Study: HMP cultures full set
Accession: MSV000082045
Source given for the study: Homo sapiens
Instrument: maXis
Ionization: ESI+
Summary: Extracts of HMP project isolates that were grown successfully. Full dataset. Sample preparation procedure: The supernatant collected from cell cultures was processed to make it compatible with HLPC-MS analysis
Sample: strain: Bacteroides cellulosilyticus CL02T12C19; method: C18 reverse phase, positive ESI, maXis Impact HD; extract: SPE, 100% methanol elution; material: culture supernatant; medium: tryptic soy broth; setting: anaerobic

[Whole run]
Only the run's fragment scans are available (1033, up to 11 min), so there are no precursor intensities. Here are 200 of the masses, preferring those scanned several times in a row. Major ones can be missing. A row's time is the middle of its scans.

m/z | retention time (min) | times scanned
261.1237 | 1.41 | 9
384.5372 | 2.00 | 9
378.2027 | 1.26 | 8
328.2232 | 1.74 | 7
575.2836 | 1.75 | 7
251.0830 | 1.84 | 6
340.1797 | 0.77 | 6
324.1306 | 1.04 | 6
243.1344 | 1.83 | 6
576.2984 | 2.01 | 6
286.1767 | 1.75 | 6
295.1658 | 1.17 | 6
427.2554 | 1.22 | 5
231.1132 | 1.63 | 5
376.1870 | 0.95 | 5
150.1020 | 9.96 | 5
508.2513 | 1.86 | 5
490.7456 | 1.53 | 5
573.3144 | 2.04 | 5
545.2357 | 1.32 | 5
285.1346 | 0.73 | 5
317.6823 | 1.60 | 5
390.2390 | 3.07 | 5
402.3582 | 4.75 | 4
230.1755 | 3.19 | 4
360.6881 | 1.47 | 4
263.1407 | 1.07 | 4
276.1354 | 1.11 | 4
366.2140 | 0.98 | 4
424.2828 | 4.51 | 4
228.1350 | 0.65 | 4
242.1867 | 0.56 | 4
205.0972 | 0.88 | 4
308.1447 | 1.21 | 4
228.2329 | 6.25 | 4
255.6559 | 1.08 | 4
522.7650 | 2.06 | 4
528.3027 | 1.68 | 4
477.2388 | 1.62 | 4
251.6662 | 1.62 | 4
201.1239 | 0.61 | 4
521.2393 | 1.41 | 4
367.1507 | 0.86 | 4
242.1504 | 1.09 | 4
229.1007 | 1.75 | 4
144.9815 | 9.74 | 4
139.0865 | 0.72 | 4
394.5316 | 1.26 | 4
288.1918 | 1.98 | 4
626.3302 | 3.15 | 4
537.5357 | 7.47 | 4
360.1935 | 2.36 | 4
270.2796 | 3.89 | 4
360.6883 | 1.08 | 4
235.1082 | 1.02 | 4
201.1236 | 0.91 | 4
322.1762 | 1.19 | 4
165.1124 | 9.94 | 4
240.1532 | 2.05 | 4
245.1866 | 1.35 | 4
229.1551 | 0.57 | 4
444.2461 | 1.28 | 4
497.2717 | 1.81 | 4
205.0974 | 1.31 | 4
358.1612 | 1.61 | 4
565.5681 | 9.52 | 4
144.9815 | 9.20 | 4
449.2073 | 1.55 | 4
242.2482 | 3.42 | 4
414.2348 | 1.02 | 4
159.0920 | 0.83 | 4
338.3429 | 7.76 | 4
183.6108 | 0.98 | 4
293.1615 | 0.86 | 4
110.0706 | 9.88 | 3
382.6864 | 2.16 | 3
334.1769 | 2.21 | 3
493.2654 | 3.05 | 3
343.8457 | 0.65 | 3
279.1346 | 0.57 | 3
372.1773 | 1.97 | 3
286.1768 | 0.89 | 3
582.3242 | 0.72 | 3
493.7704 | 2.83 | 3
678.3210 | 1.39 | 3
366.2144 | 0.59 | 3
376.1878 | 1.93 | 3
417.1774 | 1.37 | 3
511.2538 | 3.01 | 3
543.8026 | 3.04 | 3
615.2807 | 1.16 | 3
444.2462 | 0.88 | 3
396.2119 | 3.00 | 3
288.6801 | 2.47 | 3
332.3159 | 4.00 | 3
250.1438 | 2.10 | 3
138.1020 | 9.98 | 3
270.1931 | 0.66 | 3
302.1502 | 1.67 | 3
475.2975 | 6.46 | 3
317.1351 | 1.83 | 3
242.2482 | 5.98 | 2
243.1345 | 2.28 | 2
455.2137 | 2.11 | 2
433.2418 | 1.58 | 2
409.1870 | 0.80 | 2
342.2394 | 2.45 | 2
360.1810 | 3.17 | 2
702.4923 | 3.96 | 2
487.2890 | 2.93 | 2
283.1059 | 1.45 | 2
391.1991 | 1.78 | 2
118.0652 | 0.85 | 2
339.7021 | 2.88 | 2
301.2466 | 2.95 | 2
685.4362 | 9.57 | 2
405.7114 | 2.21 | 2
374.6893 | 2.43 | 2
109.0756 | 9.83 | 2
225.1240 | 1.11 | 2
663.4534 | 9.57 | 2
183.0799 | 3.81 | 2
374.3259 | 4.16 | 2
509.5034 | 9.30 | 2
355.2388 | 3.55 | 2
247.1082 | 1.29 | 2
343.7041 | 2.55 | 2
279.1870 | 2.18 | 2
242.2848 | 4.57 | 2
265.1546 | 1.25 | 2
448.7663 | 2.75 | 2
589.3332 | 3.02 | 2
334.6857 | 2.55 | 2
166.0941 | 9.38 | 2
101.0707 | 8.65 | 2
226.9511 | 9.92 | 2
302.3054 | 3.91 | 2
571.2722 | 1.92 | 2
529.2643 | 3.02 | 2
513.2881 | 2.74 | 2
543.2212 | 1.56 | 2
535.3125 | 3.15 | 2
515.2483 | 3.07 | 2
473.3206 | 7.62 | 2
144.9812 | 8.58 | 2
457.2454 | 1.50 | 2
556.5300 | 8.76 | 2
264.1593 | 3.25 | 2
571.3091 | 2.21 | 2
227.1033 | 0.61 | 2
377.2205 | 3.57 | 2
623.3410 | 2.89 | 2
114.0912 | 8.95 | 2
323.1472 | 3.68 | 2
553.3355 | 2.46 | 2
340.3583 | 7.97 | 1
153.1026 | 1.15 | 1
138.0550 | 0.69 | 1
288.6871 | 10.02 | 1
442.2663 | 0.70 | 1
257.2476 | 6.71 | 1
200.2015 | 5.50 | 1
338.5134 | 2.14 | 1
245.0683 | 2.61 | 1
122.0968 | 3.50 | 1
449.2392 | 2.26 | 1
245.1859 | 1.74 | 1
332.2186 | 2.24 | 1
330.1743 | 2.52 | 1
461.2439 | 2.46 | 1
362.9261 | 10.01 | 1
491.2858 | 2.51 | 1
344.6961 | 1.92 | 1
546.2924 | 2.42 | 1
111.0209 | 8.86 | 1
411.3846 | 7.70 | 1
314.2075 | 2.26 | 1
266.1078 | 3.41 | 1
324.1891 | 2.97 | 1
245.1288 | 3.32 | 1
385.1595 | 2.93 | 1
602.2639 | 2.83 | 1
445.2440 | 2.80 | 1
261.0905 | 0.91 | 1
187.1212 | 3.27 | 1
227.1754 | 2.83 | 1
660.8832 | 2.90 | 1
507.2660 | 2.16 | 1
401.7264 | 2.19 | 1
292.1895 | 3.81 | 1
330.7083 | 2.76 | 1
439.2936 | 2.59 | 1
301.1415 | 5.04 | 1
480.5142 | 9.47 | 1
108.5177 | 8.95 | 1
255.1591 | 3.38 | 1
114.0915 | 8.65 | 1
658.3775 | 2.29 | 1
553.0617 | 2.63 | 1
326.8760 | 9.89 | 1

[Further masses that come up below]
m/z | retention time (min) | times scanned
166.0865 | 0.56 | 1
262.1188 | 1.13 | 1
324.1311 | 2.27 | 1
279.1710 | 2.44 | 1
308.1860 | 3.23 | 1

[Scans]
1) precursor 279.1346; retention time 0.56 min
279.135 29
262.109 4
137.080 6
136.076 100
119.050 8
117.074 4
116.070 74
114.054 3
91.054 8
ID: tyrosyl-proline, C14H18N2O4, [M+H]+, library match (level 2). SMILES NC(Cc1ccc(O)cc1)C(=O)N1CCCC1C(=O)O. Class: Carboxylic acids and derivatives.
Peak formulas, by exact mass: 91.054 C7H7+ benzyl/tropylium | 114.054 C5H8NO2+ from *N1CCCC1C(=O)O | 116.070 C5H10NO2+ from *N1CCCC1C(=O)O | 119.050 C8H7O+ loss of C6H12N2O3 | 136.076 C8H10NO+ tyrosine immonium | 262.109 C14H16NO4+ loss of NH3 | 279.135 precursor

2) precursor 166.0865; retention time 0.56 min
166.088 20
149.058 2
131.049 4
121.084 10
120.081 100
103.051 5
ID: [M+H]+ of C9H11NO2; probably Phenylalanine, NC(Cc1ccccc1)C(=O)O or a near isomer. Likely class: Carboxylic acids and derivatives.
Ranked candidates for C9H11NO2 [M+H]+: Phenylalanine, NC(Cc1ccccc1)C(=O)O: 0.46 | something else: 0.54
Peak formulas, by exact mass: 120.081 C8H10N+ loss of CH2O2 | 131.049 C9H7O+ loss of H2O + NH3 | 166.088 precursor

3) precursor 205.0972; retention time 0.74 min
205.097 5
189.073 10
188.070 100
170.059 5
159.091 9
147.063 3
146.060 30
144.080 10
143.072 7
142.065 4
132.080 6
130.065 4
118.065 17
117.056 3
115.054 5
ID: Neutral formula C11H12N2O2 ([M+H]+); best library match Tryptophan, SMILES c1(CC(N)C(=O)O)c[nH]c2ccccc12. Could also be O=C(O)CNCc1c[nH]c2ccccc12. Compound class: Organoheterocyclic compounds > Indoles and derivatives.
Peak formulas, by exact mass: 115.054 C9H7+ loss of C2H6N2O2 | 118.065 C8H8N+ loss of C3H5NO2 | 130.065 C9H8N+ loss of C2H5NO2 | 132.080 C9H10N+ loss of C2H3NO2 | 142.065 C10H8N+ loss of CH5NO2 | 144.080 C10H10N+ loss of CH3NO2 | 146.060 C9H8NO+ loss of C2H5NO | 159.091 C10H11N2+ loss of CH2O2 | 170.059 C11H8NO+ loss of H2O + NH3 | 188.070 C11H10NO2+ loss of NH3 | 205.097 precursor

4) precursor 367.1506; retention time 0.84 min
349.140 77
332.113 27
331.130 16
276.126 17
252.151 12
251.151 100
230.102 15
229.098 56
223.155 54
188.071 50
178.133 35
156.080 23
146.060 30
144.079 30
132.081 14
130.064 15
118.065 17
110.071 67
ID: Tentatively 1-beta-D-Glucopyranosyl-L-tryptophan, NC(Cc1cn(C2OC(CO)C(O)C(O)C2O)c2ccccc12)C(=O)O or a related isomer (C17H22N2O7, [M+H]+).
Ranked candidates for C17H22N2O7 [M+H]+: 1-beta-D-Glucopyranosyl-L-tryptophan, NC(Cc1cn(C2OC(CO)C(O)C(O)C2O)c2ccccc12)C(=O)O: 0.17 | Tryptophan 2-C-mannoside, NC(Cc1c(C2OC(CO)C(O)C(O)C2O)[nH]c2ccccc12)C(=O)O: 0.04 | something else: 0.79
Peak formulas, by exact mass: 118.065 C8H8N+ | 130.064 C9H8N+ | 132.081 C9H10N+ | 144.079 C10H10N+ | 146.060 C9H8NO+ | 156.080 C11H10N+ | 188.071 C11H10NO2+ loss of C6H13NO5 | 223.155 C13H21NO2+• | 229.098 C13H13N2O2+ loss of C4H10O5 | 251.151 C14H21NO3+• | 331.130 C17H19N2O5+ loss of 2 H2O | 332.113 C17H18NO6+ loss of H2O + NH3 | 349.140 C17H21N2O6+ loss of H2O

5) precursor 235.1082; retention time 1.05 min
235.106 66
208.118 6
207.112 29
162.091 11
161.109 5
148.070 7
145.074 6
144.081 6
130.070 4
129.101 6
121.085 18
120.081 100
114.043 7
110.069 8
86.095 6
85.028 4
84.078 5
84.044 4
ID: [M+H]+ of C12H14N2O3; probably CYCLO(-PHE-SER), O=C1NC(Cc2ccccc2)C(=O)NC1CO or a near isomer. Likely class: Carboxylic acids and derivatives.
Peak formulas, by exact mass: 85.028 C4H5O2+ loss of C8H10N2O | 120.081 C8H10N+ loss of C4H5NO3 | 144.081 C10H10N+ loss of C2H5NO3 | 145.074 C9H9N2+ loss of C3H6O3 | 162.091 C10H12NO+ loss of C2H3NO2 | 207.112 C11H15N2O2+ loss of CO | 235.106 precursor

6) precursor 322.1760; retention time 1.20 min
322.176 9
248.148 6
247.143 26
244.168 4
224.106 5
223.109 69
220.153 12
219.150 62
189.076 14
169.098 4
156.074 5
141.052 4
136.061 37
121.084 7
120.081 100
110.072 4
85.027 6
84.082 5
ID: [M+H]+ of C16H23N3O4; probably Val-Phe-Gly, CC(C)C(N)C(=O)NC(Cc1ccccc1)C(=O)NCC(=O)O or a near isomer. Likely class: Polypeptides.
Peak formulas, by exact mass: 85.027 C4H5O2+ | 110.072 C5H8N3+ | 120.081 C8H10N+ | 169.098 C8H13N2O2+ loss of C8H11NO2 | 219.150 C13H19N2O+ loss of C3H5NO3 | 223.109 C11H15N2O3+ loss of C5H9NO | 224.106 C15H14NO+ | 247.143 C14H19N2O2+ loss of C2H5NO2 | 322.176 precursor

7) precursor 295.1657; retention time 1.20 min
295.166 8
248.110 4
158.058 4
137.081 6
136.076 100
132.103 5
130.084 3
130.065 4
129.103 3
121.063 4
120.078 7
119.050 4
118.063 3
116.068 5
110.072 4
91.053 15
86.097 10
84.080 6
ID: C15H22N2O4, [M+H]+: H-Tyr-Leu-OH or an isomer (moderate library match). CC(C)CC(NC(=O)C(N)Cc1ccc(O)cc1)C(=O)O The isomer H-Tyr-Ile-OH (CCC(C)C(NC(=O)C(N)Cc1ccc(O)cc1)C(=O)O) fits about as well. Compound class: Organic acids and derivatives > Carboxylic acids and derivatives.
Peak formulas, by exact mass: 84.080 C5H10N+ | 86.097 C5H12N+ | 91.053 C7H7+ | 119.050 C8H7O+ loss of C7H16N2O3 | 129.103 C6H13N2O+ loss of C9H10O3 | 132.103 C6H14NO2+ loss of C9H9NO2 | 136.076 C8H10NO+ loss of C7H13NO3 | 295.166 precursor

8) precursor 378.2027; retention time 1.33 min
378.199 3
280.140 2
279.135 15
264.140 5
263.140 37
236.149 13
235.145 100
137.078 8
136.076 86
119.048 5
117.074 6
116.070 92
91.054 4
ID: [M+H]+ of C19H27N3O5; probably Tyr-Val-Pro, CC(C)C(NC(=O)C(N)Cc1ccc(O)cc1)C(=O)N1CCCC1C(=O)O or a near isomer. Likely class: Carboxylic acids and derivatives.
Peak formulas, by exact mass: 116.070 C5H10NO2+ | 119.048 C8H7O+ | 136.076 C8H10NO+ | 235.145 C13H19N2O2+ loss of C6H9NO3 | 279.135 C14H19N2O4+ loss of C5H9NO | 378.199 precursor

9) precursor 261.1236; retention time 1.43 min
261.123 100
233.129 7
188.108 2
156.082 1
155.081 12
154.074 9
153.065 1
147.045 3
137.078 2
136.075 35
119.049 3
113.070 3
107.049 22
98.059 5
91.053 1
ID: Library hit: cyclo(tyrosyl-prolyl); C14H16N2O3; [M+H]+; C1CCN2C(=O)C(Cc3ccc(O)cc3)N=C(O)C12. Belongs to Organic acids and derivatives > Carboxylic acids and derivatives.
Peak formulas, by exact mass: 91.053 C7H7+ benzyl/tropylium | 98.059 C5H8NO+ loss of C9H9NO2 | 107.049 C7H7O+ hydroxybenzyl | 113.070 C5H9N2O+ loss of C9H8O2 | 119.049 C8H7O+ loss of C6H10N2O2 | 136.075 C8H10NO+ tyrosine immonium | 153.065 C7H9N2O2+ from *C1N=C(O)C2CCCN2C1=O | 154.074 C7H10N2O2+• | 155.081 C7H11N2O2+ from *C1N=C(O)C2CCCN2C1=O | 188.108 C12H14NO+ loss of C2H3NO2 | 233.129 C13H17N2O2+ loss of CO | 261.123 precursor

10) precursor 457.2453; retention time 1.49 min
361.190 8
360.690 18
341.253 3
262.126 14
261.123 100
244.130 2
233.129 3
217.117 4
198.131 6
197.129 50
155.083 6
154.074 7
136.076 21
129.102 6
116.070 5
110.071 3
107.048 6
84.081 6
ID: Tentatively Mabetailiamide, CC(C)C1NC(=O)C2CCCN2C(=O)C(Cc2ccc(O)cc2)NC(=O)C2CCCN2C1=O or a related isomer (C24H32N4O5, [M+H]+). Likely class: Carboxylic acids and derivatives.
Peak formulas, by exact mass: 84.081 C5H10N+ | 107.048 C7H7O+ | 116.070 C5H10NO2+ | 129.102 C6H13N2O+ | 136.076 C8H10NO+ | 197.129 C10H17N2O2+ | 261.123 C14H17N2O3+ loss of C10H16N2O2 | 361.190 C23H25N2O2+

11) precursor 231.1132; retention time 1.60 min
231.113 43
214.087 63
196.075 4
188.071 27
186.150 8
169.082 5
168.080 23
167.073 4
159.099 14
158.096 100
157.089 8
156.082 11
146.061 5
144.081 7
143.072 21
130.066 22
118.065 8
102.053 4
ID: Formula C13H14N2O2, ion [M+H]+. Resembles Tetrahydroharman-3-carboxylic acid (CC1NC(C(=O)O)Cc2c1[nH]c1ccccc21) but not peak for peak; possibly an isomer. Belongs to Harmala alkaloids.
Peak formulas, by exact mass: 118.065 C8H8N+ loss of C5H7NO2 | 143.072 C10H9N+• | 144.081 C10H10N+ loss of C3H5NO2 | 158.096 C11H12N+ loss of C2H3NO2 | 168.080 C12H10N+ loss of CH5NO2 | 188.071 C11H10NO2+ loss of C2H5N | 196.075 C13H10NO+ loss of H2O + NH3 | 214.087 C13H12NO2+ loss of NH3 | 231.113 precursor

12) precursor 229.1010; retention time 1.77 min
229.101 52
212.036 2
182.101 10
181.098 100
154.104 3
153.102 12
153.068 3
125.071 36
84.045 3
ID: Tentatively cyclo(methionylpropyl), CSCCC1NC(=O)C2CCCN2C1=O or a related isomer (C10H16N2O2S, [M+H]+).
Peak formulas, by exact mass: 125.071 C6H9N2O+ loss of C4H8OS | 153.102 C8H13N2O+ loss of C2H4OS | 181.098 C9H13N2O2+ loss of CH4S | 229.101 precursor

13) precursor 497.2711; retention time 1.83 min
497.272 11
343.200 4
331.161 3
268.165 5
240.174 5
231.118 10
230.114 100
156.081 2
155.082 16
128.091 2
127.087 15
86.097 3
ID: Tentatively CCC(C)C(NC(=O)C1CCCN1C(=O)CN)C(=O)N1CCCC1C(=O)NC(CC(N)=O)C(=O)O or a related isomer (C22H36N6O7, [M+H]+). Likely class: Polypeptides.
Peak formulas, by exact mass: 127.087 C6H11N2O+ | 230.114 C9H16N3O4+ | 240.174 C17H22N+ | 268.165 C13H22N3O3+ | 497.272 precursor

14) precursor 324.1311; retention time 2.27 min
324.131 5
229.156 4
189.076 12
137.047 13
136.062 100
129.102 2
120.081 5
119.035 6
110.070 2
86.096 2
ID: [M+H]+ of C13H17N5O5; probably CCOC1OC2C(CO)OC(n3cnc4c(N)ncnc43)C2O1 or a near isomer. Likely class: Purine nucleosides.
Ranked candidates for C13H17N5O5 [M+H]+: CCOC1OC2C(CO)OC(n3cnc4c(N)ncnc43)C2O1: 0.18 | CCC(=O)OC1C(O)C(CO)OC1n1cnc2c(N)ncnc21: 0.06 | something else: 0.76
Peak formulas, by exact mass: 120.081 C8H10N+ | 136.062 C5H6N5+ loss of C8H12O5 | 137.047 C7H7NO2+• | 324.131 precursor

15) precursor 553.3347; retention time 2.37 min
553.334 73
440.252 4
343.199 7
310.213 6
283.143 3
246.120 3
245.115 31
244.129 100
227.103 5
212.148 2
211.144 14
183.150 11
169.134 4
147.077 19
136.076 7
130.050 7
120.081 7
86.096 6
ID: Tentatively CC(C)CC(N)C(=O)N1CCCC1C(=O)NC(C(=O)N1CCCC1C(=O)NC(CCC(N)=O)C(=O)O)C(C)C or a related isomer (C26H44N6O7, [M+H]+).
Peak formulas, by exact mass: 86.096 C5H12N+ | 120.081 C8H10N+ | 130.050 C5H8NO3+ | 136.076 C8H10NO+ | 147.077 C5H11N2O3+ | 169.134 C9H17N2O+ | 183.150 C10H19N2O+ | 211.144 C11H19N2O2+ | 244.129 C10H18N3O4+ | 553.334 precursor

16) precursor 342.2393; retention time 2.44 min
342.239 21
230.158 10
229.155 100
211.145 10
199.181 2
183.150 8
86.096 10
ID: diprotin A, C17H31N3O4, [M+H]+, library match (level 2). SMILES CCC(C)C(N)C(=O)N1CCCC1C(=O)NC(C(=O)O)C(C)CC Isomers are not excluded. Class: Organic acids and derivatives / Carboxylic acids and derivatives.
Peak formulas, by exact mass: 86.096 C5H12N+ | 183.150 C10H19N2O+ loss of C7H13NO3 | 211.145 C11H19N2O2+ loss of C6H13NO2 | 229.155 C11H21N2O3+ loss of C6H11NO | 342.239 precursor

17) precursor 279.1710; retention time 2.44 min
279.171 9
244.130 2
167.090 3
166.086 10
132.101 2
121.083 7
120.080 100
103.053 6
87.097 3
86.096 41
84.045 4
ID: Tentatively H-Phe-Leu-OH, CC(C)CC(NC(=O)C(N)Cc1ccccc1)C(=O)O or a related isomer (C15H22N2O3, [M+H]+). Likely class: Carboxylic acids and derivatives.
Peak formulas, by exact mass: 84.045 C4H6NO+ loss of C11H17NO2 | 86.096 C5H12N+ loss of C10H11NO3 | 103.053 C8H7+ loss of C7H16N2O3 | 120.080 C8H10N+ loss of C7H13NO3 | 166.086 C9H12NO2+ loss of C6H11NO | 279.171 precursor

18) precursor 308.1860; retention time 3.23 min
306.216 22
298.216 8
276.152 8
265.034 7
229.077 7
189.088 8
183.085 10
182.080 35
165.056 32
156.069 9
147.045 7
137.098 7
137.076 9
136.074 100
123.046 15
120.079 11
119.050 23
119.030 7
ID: Tentatively Tyr-C8:0, CCCCCCCC(=O)NC(Cc1ccc(O)cc1)C(=O)O or a related isomer (C17H25NO4, [M+H]+). Likely class: Carboxylic acids and derivatives.
Ranked candidates for C17H25NO4 [M+H]+: Tyr-C8:0, CCCCCCCC(=O)NC(Cc1ccc(O)cc1)C(=O)O: 0.21 | something else: 0.79
Peak formulas, by exact mass: 119.050 C8H7O+ loss of C9H19NO3 | 136.074 C8H10NO+ loss of C9H16O3 | 147.045 C9H7O2+ loss of C8H19NO2 | 165.056 C12H7N+• | 182.080 C9H12NO3+ loss of C8H14O

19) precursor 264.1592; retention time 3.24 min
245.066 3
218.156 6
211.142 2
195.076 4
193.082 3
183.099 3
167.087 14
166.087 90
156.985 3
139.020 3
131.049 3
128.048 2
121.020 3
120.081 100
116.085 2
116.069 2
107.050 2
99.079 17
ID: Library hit: Phe-C6:0; C15H21NO3; [M+H]+; CCCCCC(=O)NC(Cc1ccccc1)C(=O)O.
Peak formulas, by exact mass: 99.079 C6H11O+ from *C(=O)CCCCC | 120.081 C8H10N+ phenylalanine immonium | 131.049 C9H7O+ loss of C6H15NO2 | 166.087 C9H12NO2+ from *NC(Cc1ccccc1)C(=O)O

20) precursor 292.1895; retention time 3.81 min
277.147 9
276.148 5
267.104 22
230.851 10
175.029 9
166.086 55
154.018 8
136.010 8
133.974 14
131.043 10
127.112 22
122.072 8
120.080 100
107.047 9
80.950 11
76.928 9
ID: [M+H]+ of C17H25NO3; best candidate, uncertain: Phe-C8:0, CCCCCCCC(=O)NC(Cc1ccccc1)C(=O)O. Likely class: Carboxylic acids and derivatives.
Ranked candidates for C17H25NO3 [M+H]+: Phe-C8:0, CCCCCCCC(=O)NC(Cc1ccccc1)C(=O)O: 0.56 | something else: 0.44
Peak formulas, by exact mass: 120.080 C8H10N+ loss of C9H16O3 | 127.112 C8H15O+ loss of C9H11NO2 | 166.086 C9H12NO2+ loss of C8H14O

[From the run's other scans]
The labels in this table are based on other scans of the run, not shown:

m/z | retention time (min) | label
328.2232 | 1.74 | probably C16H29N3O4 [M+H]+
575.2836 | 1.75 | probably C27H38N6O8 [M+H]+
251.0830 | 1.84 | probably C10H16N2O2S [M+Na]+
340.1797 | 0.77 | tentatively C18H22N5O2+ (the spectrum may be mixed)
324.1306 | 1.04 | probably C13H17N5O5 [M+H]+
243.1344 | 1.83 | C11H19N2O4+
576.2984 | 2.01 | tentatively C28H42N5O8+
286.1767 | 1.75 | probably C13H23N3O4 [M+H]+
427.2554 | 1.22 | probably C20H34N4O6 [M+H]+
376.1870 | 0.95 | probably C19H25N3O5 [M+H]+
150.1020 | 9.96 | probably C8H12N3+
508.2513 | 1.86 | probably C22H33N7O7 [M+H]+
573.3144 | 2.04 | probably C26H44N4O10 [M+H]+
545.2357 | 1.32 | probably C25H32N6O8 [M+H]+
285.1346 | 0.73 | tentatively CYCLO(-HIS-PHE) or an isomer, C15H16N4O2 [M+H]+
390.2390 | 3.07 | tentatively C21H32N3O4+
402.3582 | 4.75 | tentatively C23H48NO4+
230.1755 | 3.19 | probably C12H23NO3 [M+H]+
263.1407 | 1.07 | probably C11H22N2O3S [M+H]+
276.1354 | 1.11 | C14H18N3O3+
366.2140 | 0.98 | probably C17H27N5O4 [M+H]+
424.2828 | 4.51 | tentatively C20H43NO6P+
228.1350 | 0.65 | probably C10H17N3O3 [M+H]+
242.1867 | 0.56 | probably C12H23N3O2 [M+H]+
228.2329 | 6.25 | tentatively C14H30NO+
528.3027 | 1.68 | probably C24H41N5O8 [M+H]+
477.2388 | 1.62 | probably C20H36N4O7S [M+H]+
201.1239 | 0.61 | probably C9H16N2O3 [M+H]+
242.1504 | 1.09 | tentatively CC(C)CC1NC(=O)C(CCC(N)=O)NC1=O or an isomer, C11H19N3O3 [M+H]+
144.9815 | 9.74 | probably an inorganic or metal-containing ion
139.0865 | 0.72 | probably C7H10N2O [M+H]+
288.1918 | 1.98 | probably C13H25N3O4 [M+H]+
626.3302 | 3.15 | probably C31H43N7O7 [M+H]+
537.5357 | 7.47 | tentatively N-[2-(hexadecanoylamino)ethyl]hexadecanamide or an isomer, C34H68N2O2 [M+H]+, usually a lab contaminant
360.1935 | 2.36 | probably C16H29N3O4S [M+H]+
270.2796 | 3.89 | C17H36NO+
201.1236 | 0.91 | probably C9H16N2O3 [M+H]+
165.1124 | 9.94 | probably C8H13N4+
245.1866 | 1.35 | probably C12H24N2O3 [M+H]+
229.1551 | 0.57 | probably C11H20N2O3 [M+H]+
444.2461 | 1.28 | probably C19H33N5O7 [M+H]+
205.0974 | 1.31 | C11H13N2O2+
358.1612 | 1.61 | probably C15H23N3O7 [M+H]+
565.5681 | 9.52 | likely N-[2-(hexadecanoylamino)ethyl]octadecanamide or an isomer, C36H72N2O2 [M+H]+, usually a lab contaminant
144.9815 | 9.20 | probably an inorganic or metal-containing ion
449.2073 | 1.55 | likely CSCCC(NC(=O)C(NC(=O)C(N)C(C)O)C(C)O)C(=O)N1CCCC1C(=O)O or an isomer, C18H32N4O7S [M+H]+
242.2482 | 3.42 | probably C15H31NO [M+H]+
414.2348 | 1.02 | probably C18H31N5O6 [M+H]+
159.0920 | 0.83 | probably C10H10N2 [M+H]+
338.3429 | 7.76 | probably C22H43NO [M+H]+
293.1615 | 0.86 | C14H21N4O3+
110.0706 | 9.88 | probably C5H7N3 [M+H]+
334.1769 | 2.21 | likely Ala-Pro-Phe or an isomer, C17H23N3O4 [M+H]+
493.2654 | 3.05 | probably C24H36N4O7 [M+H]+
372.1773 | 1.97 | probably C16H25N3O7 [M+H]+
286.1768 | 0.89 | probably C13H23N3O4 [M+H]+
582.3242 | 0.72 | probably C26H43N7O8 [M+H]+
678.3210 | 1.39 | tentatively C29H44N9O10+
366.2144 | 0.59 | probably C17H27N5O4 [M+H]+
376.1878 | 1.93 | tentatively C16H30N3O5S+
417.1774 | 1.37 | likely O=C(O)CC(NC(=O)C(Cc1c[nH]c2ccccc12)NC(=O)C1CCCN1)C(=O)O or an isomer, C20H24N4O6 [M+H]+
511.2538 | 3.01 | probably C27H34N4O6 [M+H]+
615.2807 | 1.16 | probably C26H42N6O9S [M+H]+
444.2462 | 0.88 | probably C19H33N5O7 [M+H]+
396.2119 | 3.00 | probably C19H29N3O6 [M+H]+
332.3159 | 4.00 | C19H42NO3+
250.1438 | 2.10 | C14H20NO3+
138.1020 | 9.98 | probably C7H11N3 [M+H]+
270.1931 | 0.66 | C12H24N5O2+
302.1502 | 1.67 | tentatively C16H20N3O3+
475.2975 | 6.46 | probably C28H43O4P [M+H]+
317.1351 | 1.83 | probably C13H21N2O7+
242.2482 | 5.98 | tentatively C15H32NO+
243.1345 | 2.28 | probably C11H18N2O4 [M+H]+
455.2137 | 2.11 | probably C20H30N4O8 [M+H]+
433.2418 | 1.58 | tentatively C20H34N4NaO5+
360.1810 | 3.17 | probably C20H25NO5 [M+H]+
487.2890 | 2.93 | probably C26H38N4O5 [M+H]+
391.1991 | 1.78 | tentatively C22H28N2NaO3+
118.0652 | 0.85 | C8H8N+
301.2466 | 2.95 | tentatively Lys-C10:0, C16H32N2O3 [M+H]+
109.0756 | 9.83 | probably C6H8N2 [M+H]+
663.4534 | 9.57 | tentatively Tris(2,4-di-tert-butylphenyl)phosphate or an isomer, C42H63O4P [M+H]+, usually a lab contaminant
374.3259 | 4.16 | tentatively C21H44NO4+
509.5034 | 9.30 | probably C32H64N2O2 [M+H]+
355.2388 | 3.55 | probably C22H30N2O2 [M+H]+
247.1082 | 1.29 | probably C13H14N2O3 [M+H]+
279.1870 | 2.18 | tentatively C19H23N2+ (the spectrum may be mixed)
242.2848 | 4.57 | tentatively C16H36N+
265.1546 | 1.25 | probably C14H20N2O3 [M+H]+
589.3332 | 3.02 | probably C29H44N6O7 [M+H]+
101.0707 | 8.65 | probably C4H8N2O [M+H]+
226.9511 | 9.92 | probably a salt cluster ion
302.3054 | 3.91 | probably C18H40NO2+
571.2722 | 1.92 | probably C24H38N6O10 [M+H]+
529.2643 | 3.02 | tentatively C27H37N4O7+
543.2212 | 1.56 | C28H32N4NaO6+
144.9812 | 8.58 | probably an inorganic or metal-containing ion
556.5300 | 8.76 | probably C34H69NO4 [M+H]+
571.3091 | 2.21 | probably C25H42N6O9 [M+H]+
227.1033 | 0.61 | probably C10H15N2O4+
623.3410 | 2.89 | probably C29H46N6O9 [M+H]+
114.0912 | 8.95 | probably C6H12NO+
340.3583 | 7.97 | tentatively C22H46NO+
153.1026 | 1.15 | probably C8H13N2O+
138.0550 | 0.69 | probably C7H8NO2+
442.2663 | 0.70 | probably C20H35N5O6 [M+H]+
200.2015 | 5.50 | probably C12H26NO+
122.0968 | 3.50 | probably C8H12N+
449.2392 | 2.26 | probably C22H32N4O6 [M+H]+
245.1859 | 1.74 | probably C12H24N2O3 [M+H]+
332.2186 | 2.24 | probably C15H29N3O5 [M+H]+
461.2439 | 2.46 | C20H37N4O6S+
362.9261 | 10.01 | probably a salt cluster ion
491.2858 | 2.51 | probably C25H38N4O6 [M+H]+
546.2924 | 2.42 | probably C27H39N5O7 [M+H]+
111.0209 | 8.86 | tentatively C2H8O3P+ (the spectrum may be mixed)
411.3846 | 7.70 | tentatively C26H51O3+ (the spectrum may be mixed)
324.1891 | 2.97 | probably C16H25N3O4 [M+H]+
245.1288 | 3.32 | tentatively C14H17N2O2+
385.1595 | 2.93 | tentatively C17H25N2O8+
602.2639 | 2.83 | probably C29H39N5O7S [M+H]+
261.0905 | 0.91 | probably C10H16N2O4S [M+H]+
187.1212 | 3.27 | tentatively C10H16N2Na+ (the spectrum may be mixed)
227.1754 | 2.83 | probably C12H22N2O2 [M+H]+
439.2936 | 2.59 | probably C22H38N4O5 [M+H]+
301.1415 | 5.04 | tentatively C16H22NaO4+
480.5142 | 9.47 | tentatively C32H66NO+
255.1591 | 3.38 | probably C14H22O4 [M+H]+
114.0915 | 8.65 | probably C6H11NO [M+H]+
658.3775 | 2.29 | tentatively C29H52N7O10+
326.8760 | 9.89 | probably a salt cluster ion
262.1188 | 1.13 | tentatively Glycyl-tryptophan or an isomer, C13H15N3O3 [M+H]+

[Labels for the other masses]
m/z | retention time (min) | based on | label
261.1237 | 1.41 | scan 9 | putatively cyclo(tyrosyl-prolyl), C14H16N2O3 [M+H]+
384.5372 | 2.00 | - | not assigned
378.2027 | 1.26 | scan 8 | likely Tyr-Val-Pro or an isomer, C19H27N3O5 [M+H]+
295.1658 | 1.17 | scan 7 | tentatively H-Tyr-Leu-OH or an isomer, C15H22N2O4 [M+H]+
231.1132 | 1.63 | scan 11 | tentatively Tetrahydroharman-3-carboxylic acid or an isomer, C13H14N2O2 [M+H]+
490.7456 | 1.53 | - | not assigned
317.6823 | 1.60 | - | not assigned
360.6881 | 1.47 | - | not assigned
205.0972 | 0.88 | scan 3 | putatively Tryptophan or an isomer, C11H12N2O2 [M+H]+
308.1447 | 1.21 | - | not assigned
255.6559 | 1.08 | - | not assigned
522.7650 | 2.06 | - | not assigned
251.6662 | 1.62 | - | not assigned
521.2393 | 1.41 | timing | probably [2M+H]+ of the molecule that gives 261.1237 (putatively cyclo(tyrosyl-prolyl))
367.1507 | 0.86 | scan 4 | tentatively 1-beta-D-Glucopyranosyl-L-tryptophan or an isomer, C17H22N2O7 [M+H]+
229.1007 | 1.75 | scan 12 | tentatively cyclo(methionylpropyl) or an isomer, C10H16N2O2S [M+H]+
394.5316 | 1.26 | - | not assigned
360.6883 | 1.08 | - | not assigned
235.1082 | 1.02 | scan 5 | likely CYCLO(-PHE-SER) or an isomer, C12H14N2O3 [M+H]+
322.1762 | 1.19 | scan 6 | likely Val-Phe-Gly or an isomer, C16H23N3O4 [M+H]+
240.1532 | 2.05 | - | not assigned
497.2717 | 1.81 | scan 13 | tentatively CCC(C)C(NC(=O)C1CCCN1C(=O)CN)C(=O)N1CCCC1C(=O)NC(CC(N)=O)C(=O)O or an isomer, C22H36N6O7 [M+H]+
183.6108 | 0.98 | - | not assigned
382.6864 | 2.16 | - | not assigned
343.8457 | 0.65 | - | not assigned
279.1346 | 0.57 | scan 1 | putatively tyrosyl-proline, C14H18N2O4 [M+H]+
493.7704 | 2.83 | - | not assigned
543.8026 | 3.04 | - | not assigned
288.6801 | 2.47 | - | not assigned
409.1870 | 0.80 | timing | probably [2M+H]+ of the molecule that gives 205.0972 (putatively Tryptophan or an isomer)
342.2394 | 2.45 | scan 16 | putatively diprotin A or an isomer, C17H31N3O4 [M+H]+
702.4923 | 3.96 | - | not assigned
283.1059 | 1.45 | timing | probably [M+Na]+ of the molecule that gives 261.1237 (putatively cyclo(tyrosyl-prolyl))
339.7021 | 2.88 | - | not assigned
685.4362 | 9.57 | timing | probably [M+Na]+ of the molecule that gives 663.4534 (tentatively Tris(2,4-di-tert-butylphenyl)phosphate or an isomer), usually a lab contaminant
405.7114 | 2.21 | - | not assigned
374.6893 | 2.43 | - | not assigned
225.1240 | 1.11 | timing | probably [M+H-NH3]+ of the molecule that gives 242.1504 (tentatively CC(C)CC1NC(=O)C(CCC(N)=O)NC1=O or an isomer)
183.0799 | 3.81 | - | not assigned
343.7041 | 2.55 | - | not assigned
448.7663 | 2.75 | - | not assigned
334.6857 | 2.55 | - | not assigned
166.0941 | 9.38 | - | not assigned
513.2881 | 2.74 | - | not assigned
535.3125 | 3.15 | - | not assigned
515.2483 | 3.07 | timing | probably [M+Na]+ of the molecule that gives 493.2654 (C24H36N4O7)
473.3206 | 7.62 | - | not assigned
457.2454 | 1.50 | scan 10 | tentatively Mabetailiamide or an isomer, C24H32N4O5 [M+H]+
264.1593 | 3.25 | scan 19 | putatively Phe-C6:0, C15H21NO3 [M+H]+
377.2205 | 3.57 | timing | probably [M+Na]+ of the molecule that gives 355.2388 (C22H30N2O2)
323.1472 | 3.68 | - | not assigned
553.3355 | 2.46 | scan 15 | tentatively CC(C)CC(N)C(=O)N1CCCC1C(=O)NC(C(=O)N1CCCC1C(=O)NC(CCC(N)=O)C(=O)O)C(C)C or an isomer, C26H44N6O7 [M+H]+
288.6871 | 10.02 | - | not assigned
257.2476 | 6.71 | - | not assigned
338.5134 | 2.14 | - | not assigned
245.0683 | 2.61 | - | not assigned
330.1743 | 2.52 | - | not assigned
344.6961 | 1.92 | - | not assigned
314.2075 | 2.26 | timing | probably [M+H-H2O]+ of the molecule that gives 332.2186 (C15H29N3O5)
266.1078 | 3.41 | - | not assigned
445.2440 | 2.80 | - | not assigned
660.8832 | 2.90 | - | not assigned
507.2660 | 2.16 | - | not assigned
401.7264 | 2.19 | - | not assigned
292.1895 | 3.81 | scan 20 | tentatively Phe-C8:0, C17H25NO3 [M+H]+
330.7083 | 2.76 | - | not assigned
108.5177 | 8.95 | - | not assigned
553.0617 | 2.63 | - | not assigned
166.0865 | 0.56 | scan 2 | likely Phenylalanine or an isomer, C9H11NO2 [M+H]+
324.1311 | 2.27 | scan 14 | likely CCOC1OC2C(CO)OC(n3cnc4c(N)ncnc43)C2O1 or an isomer, C13H17N5O5 [M+H]+
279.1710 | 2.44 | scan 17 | tentatively H-Phe-Leu-OH or an isomer, C15H22N2O3 [M+H]+
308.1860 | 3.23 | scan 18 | tentatively Tyr-C8:0 or an isomer, C17H25NO4 [M+H]+

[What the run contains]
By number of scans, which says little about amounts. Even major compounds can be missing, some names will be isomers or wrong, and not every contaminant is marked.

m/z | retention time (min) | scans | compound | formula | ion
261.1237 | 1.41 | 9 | putatively cyclo(tyrosyl-prolyl) | C14H16N2O3 | [M+H]+
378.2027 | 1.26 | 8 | likely Tyr-Val-Pro or an isomer | C19H27N3O5 | [M+H]+
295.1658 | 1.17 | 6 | tentatively H-Tyr-Leu-OH or an isomer | C15H22N2O4 | [M+H]+
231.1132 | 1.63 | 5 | tentatively Tetrahydroharman-3-carboxylic acid or an isomer | C13H14N2O2 | [M+H]+
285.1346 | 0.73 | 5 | tentatively CYCLO(-HIS-PHE) or an isomer | C15H16N4O2 | [M+H]+
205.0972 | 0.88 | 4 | putatively Tryptophan or an isomer | C11H12N2O2 | [M+H]+
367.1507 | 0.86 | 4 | tentatively 1-beta-D-Glucopyranosyl-L-tryptophan or an isomer | C17H22N2O7 | [M+H]+
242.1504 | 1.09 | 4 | tentatively CC(C)CC1NC(=O)C(CCC(N)=O)NC1=O or an isomer | C11H19N3O3 | [M+H]+
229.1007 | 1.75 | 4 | tentatively cyclo(methionylpropyl) or an isomer | C10H16N2O2S | [M+H]+
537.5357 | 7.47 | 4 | tentatively N-[2-(hexadecanoylamino)ethyl]hexadecanamide or an isomer, usually a lab contaminant | C34H68N2O2 | [M+H]+
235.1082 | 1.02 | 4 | likely CYCLO(-PHE-SER) or an isomer | C12H14N2O3 | [M+H]+
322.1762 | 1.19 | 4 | likely Val-Phe-Gly or an isomer | C16H23N3O4 | [M+H]+
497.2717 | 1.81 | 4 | tentatively CCC(C)C(NC(=O)C1CCCN1C(=O)CN)C(=O)N1CCCC1C(=O)NC(CC(N)=O)C(=O)O or an isomer | C22H36N6O7 | [M+H]+
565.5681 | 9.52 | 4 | likely N-[2-(hexadecanoylamino)ethyl]octadecanamide or an isomer, usually a lab contaminant | C36H72N2O2 | [M+H]+
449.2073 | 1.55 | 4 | likely CSCCC(NC(=O)C(NC(=O)C(N)C(C)O)C(C)O)C(=O)N1CCCC1C(=O)O or an isomer | C18H32N4O7S | [M+H]+
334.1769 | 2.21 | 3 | likely Ala-Pro-Phe or an isomer | C17H23N3O4 | [M+H]+
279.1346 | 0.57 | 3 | putatively tyrosyl-proline | C14H18N2O4 | [M+H]+
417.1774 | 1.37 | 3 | likely O=C(O)CC(NC(=O)C(Cc1c[nH]c2ccccc12)NC(=O)C1CCCN1)C(=O)O or an isomer | C20H24N4O6 | [M+H]+
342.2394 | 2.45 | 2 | putatively diprotin A or an isomer | C17H31N3O4 | [M+H]+
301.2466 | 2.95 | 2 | tentatively Lys-C10:0 | C16H32N2O3 | [M+H]+
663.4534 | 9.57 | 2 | tentatively Tris(2,4-di-tert-butylphenyl)phosphate or an isomer, usually a lab contaminant | C42H63O4P | [M+H]+
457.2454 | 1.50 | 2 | tentatively Mabetailiamide or an isomer | C24H32N4O5 | [M+H]+
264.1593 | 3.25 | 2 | putatively Phe-C6:0 | C15H21NO3 | [M+H]+
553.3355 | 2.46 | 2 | tentatively CC(C)CC(N)C(=O)N1CCCC1C(=O)NC(C(=O)N1CCCC1C(=O)NC(CCC(N)=O)C(=O)O)C(C)C or an isomer | C26H44N6O7 | [M+H]+
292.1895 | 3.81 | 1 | tentatively Phe-C8:0 | C17H25NO3 | [M+H]+
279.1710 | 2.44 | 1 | tentatively H-Phe-Leu-OH or an isomer | C15H22N2O3 | [M+H]+
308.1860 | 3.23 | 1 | tentatively Tyr-C8:0 or an isomer | C17H25NO4 | [M+H]+
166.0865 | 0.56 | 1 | likely Phenylalanine or an isomer | C9H11NO2 | [M+H]+
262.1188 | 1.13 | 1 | tentatively Glycyl-tryptophan or an isomer | C13H15N3O3 | [M+H]+
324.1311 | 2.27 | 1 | likely CCOC1OC2C(CO)OC(n3cnc4c(N)ncnc43)C2O1 or an isomer | C13H17N5O5 | [M+H]+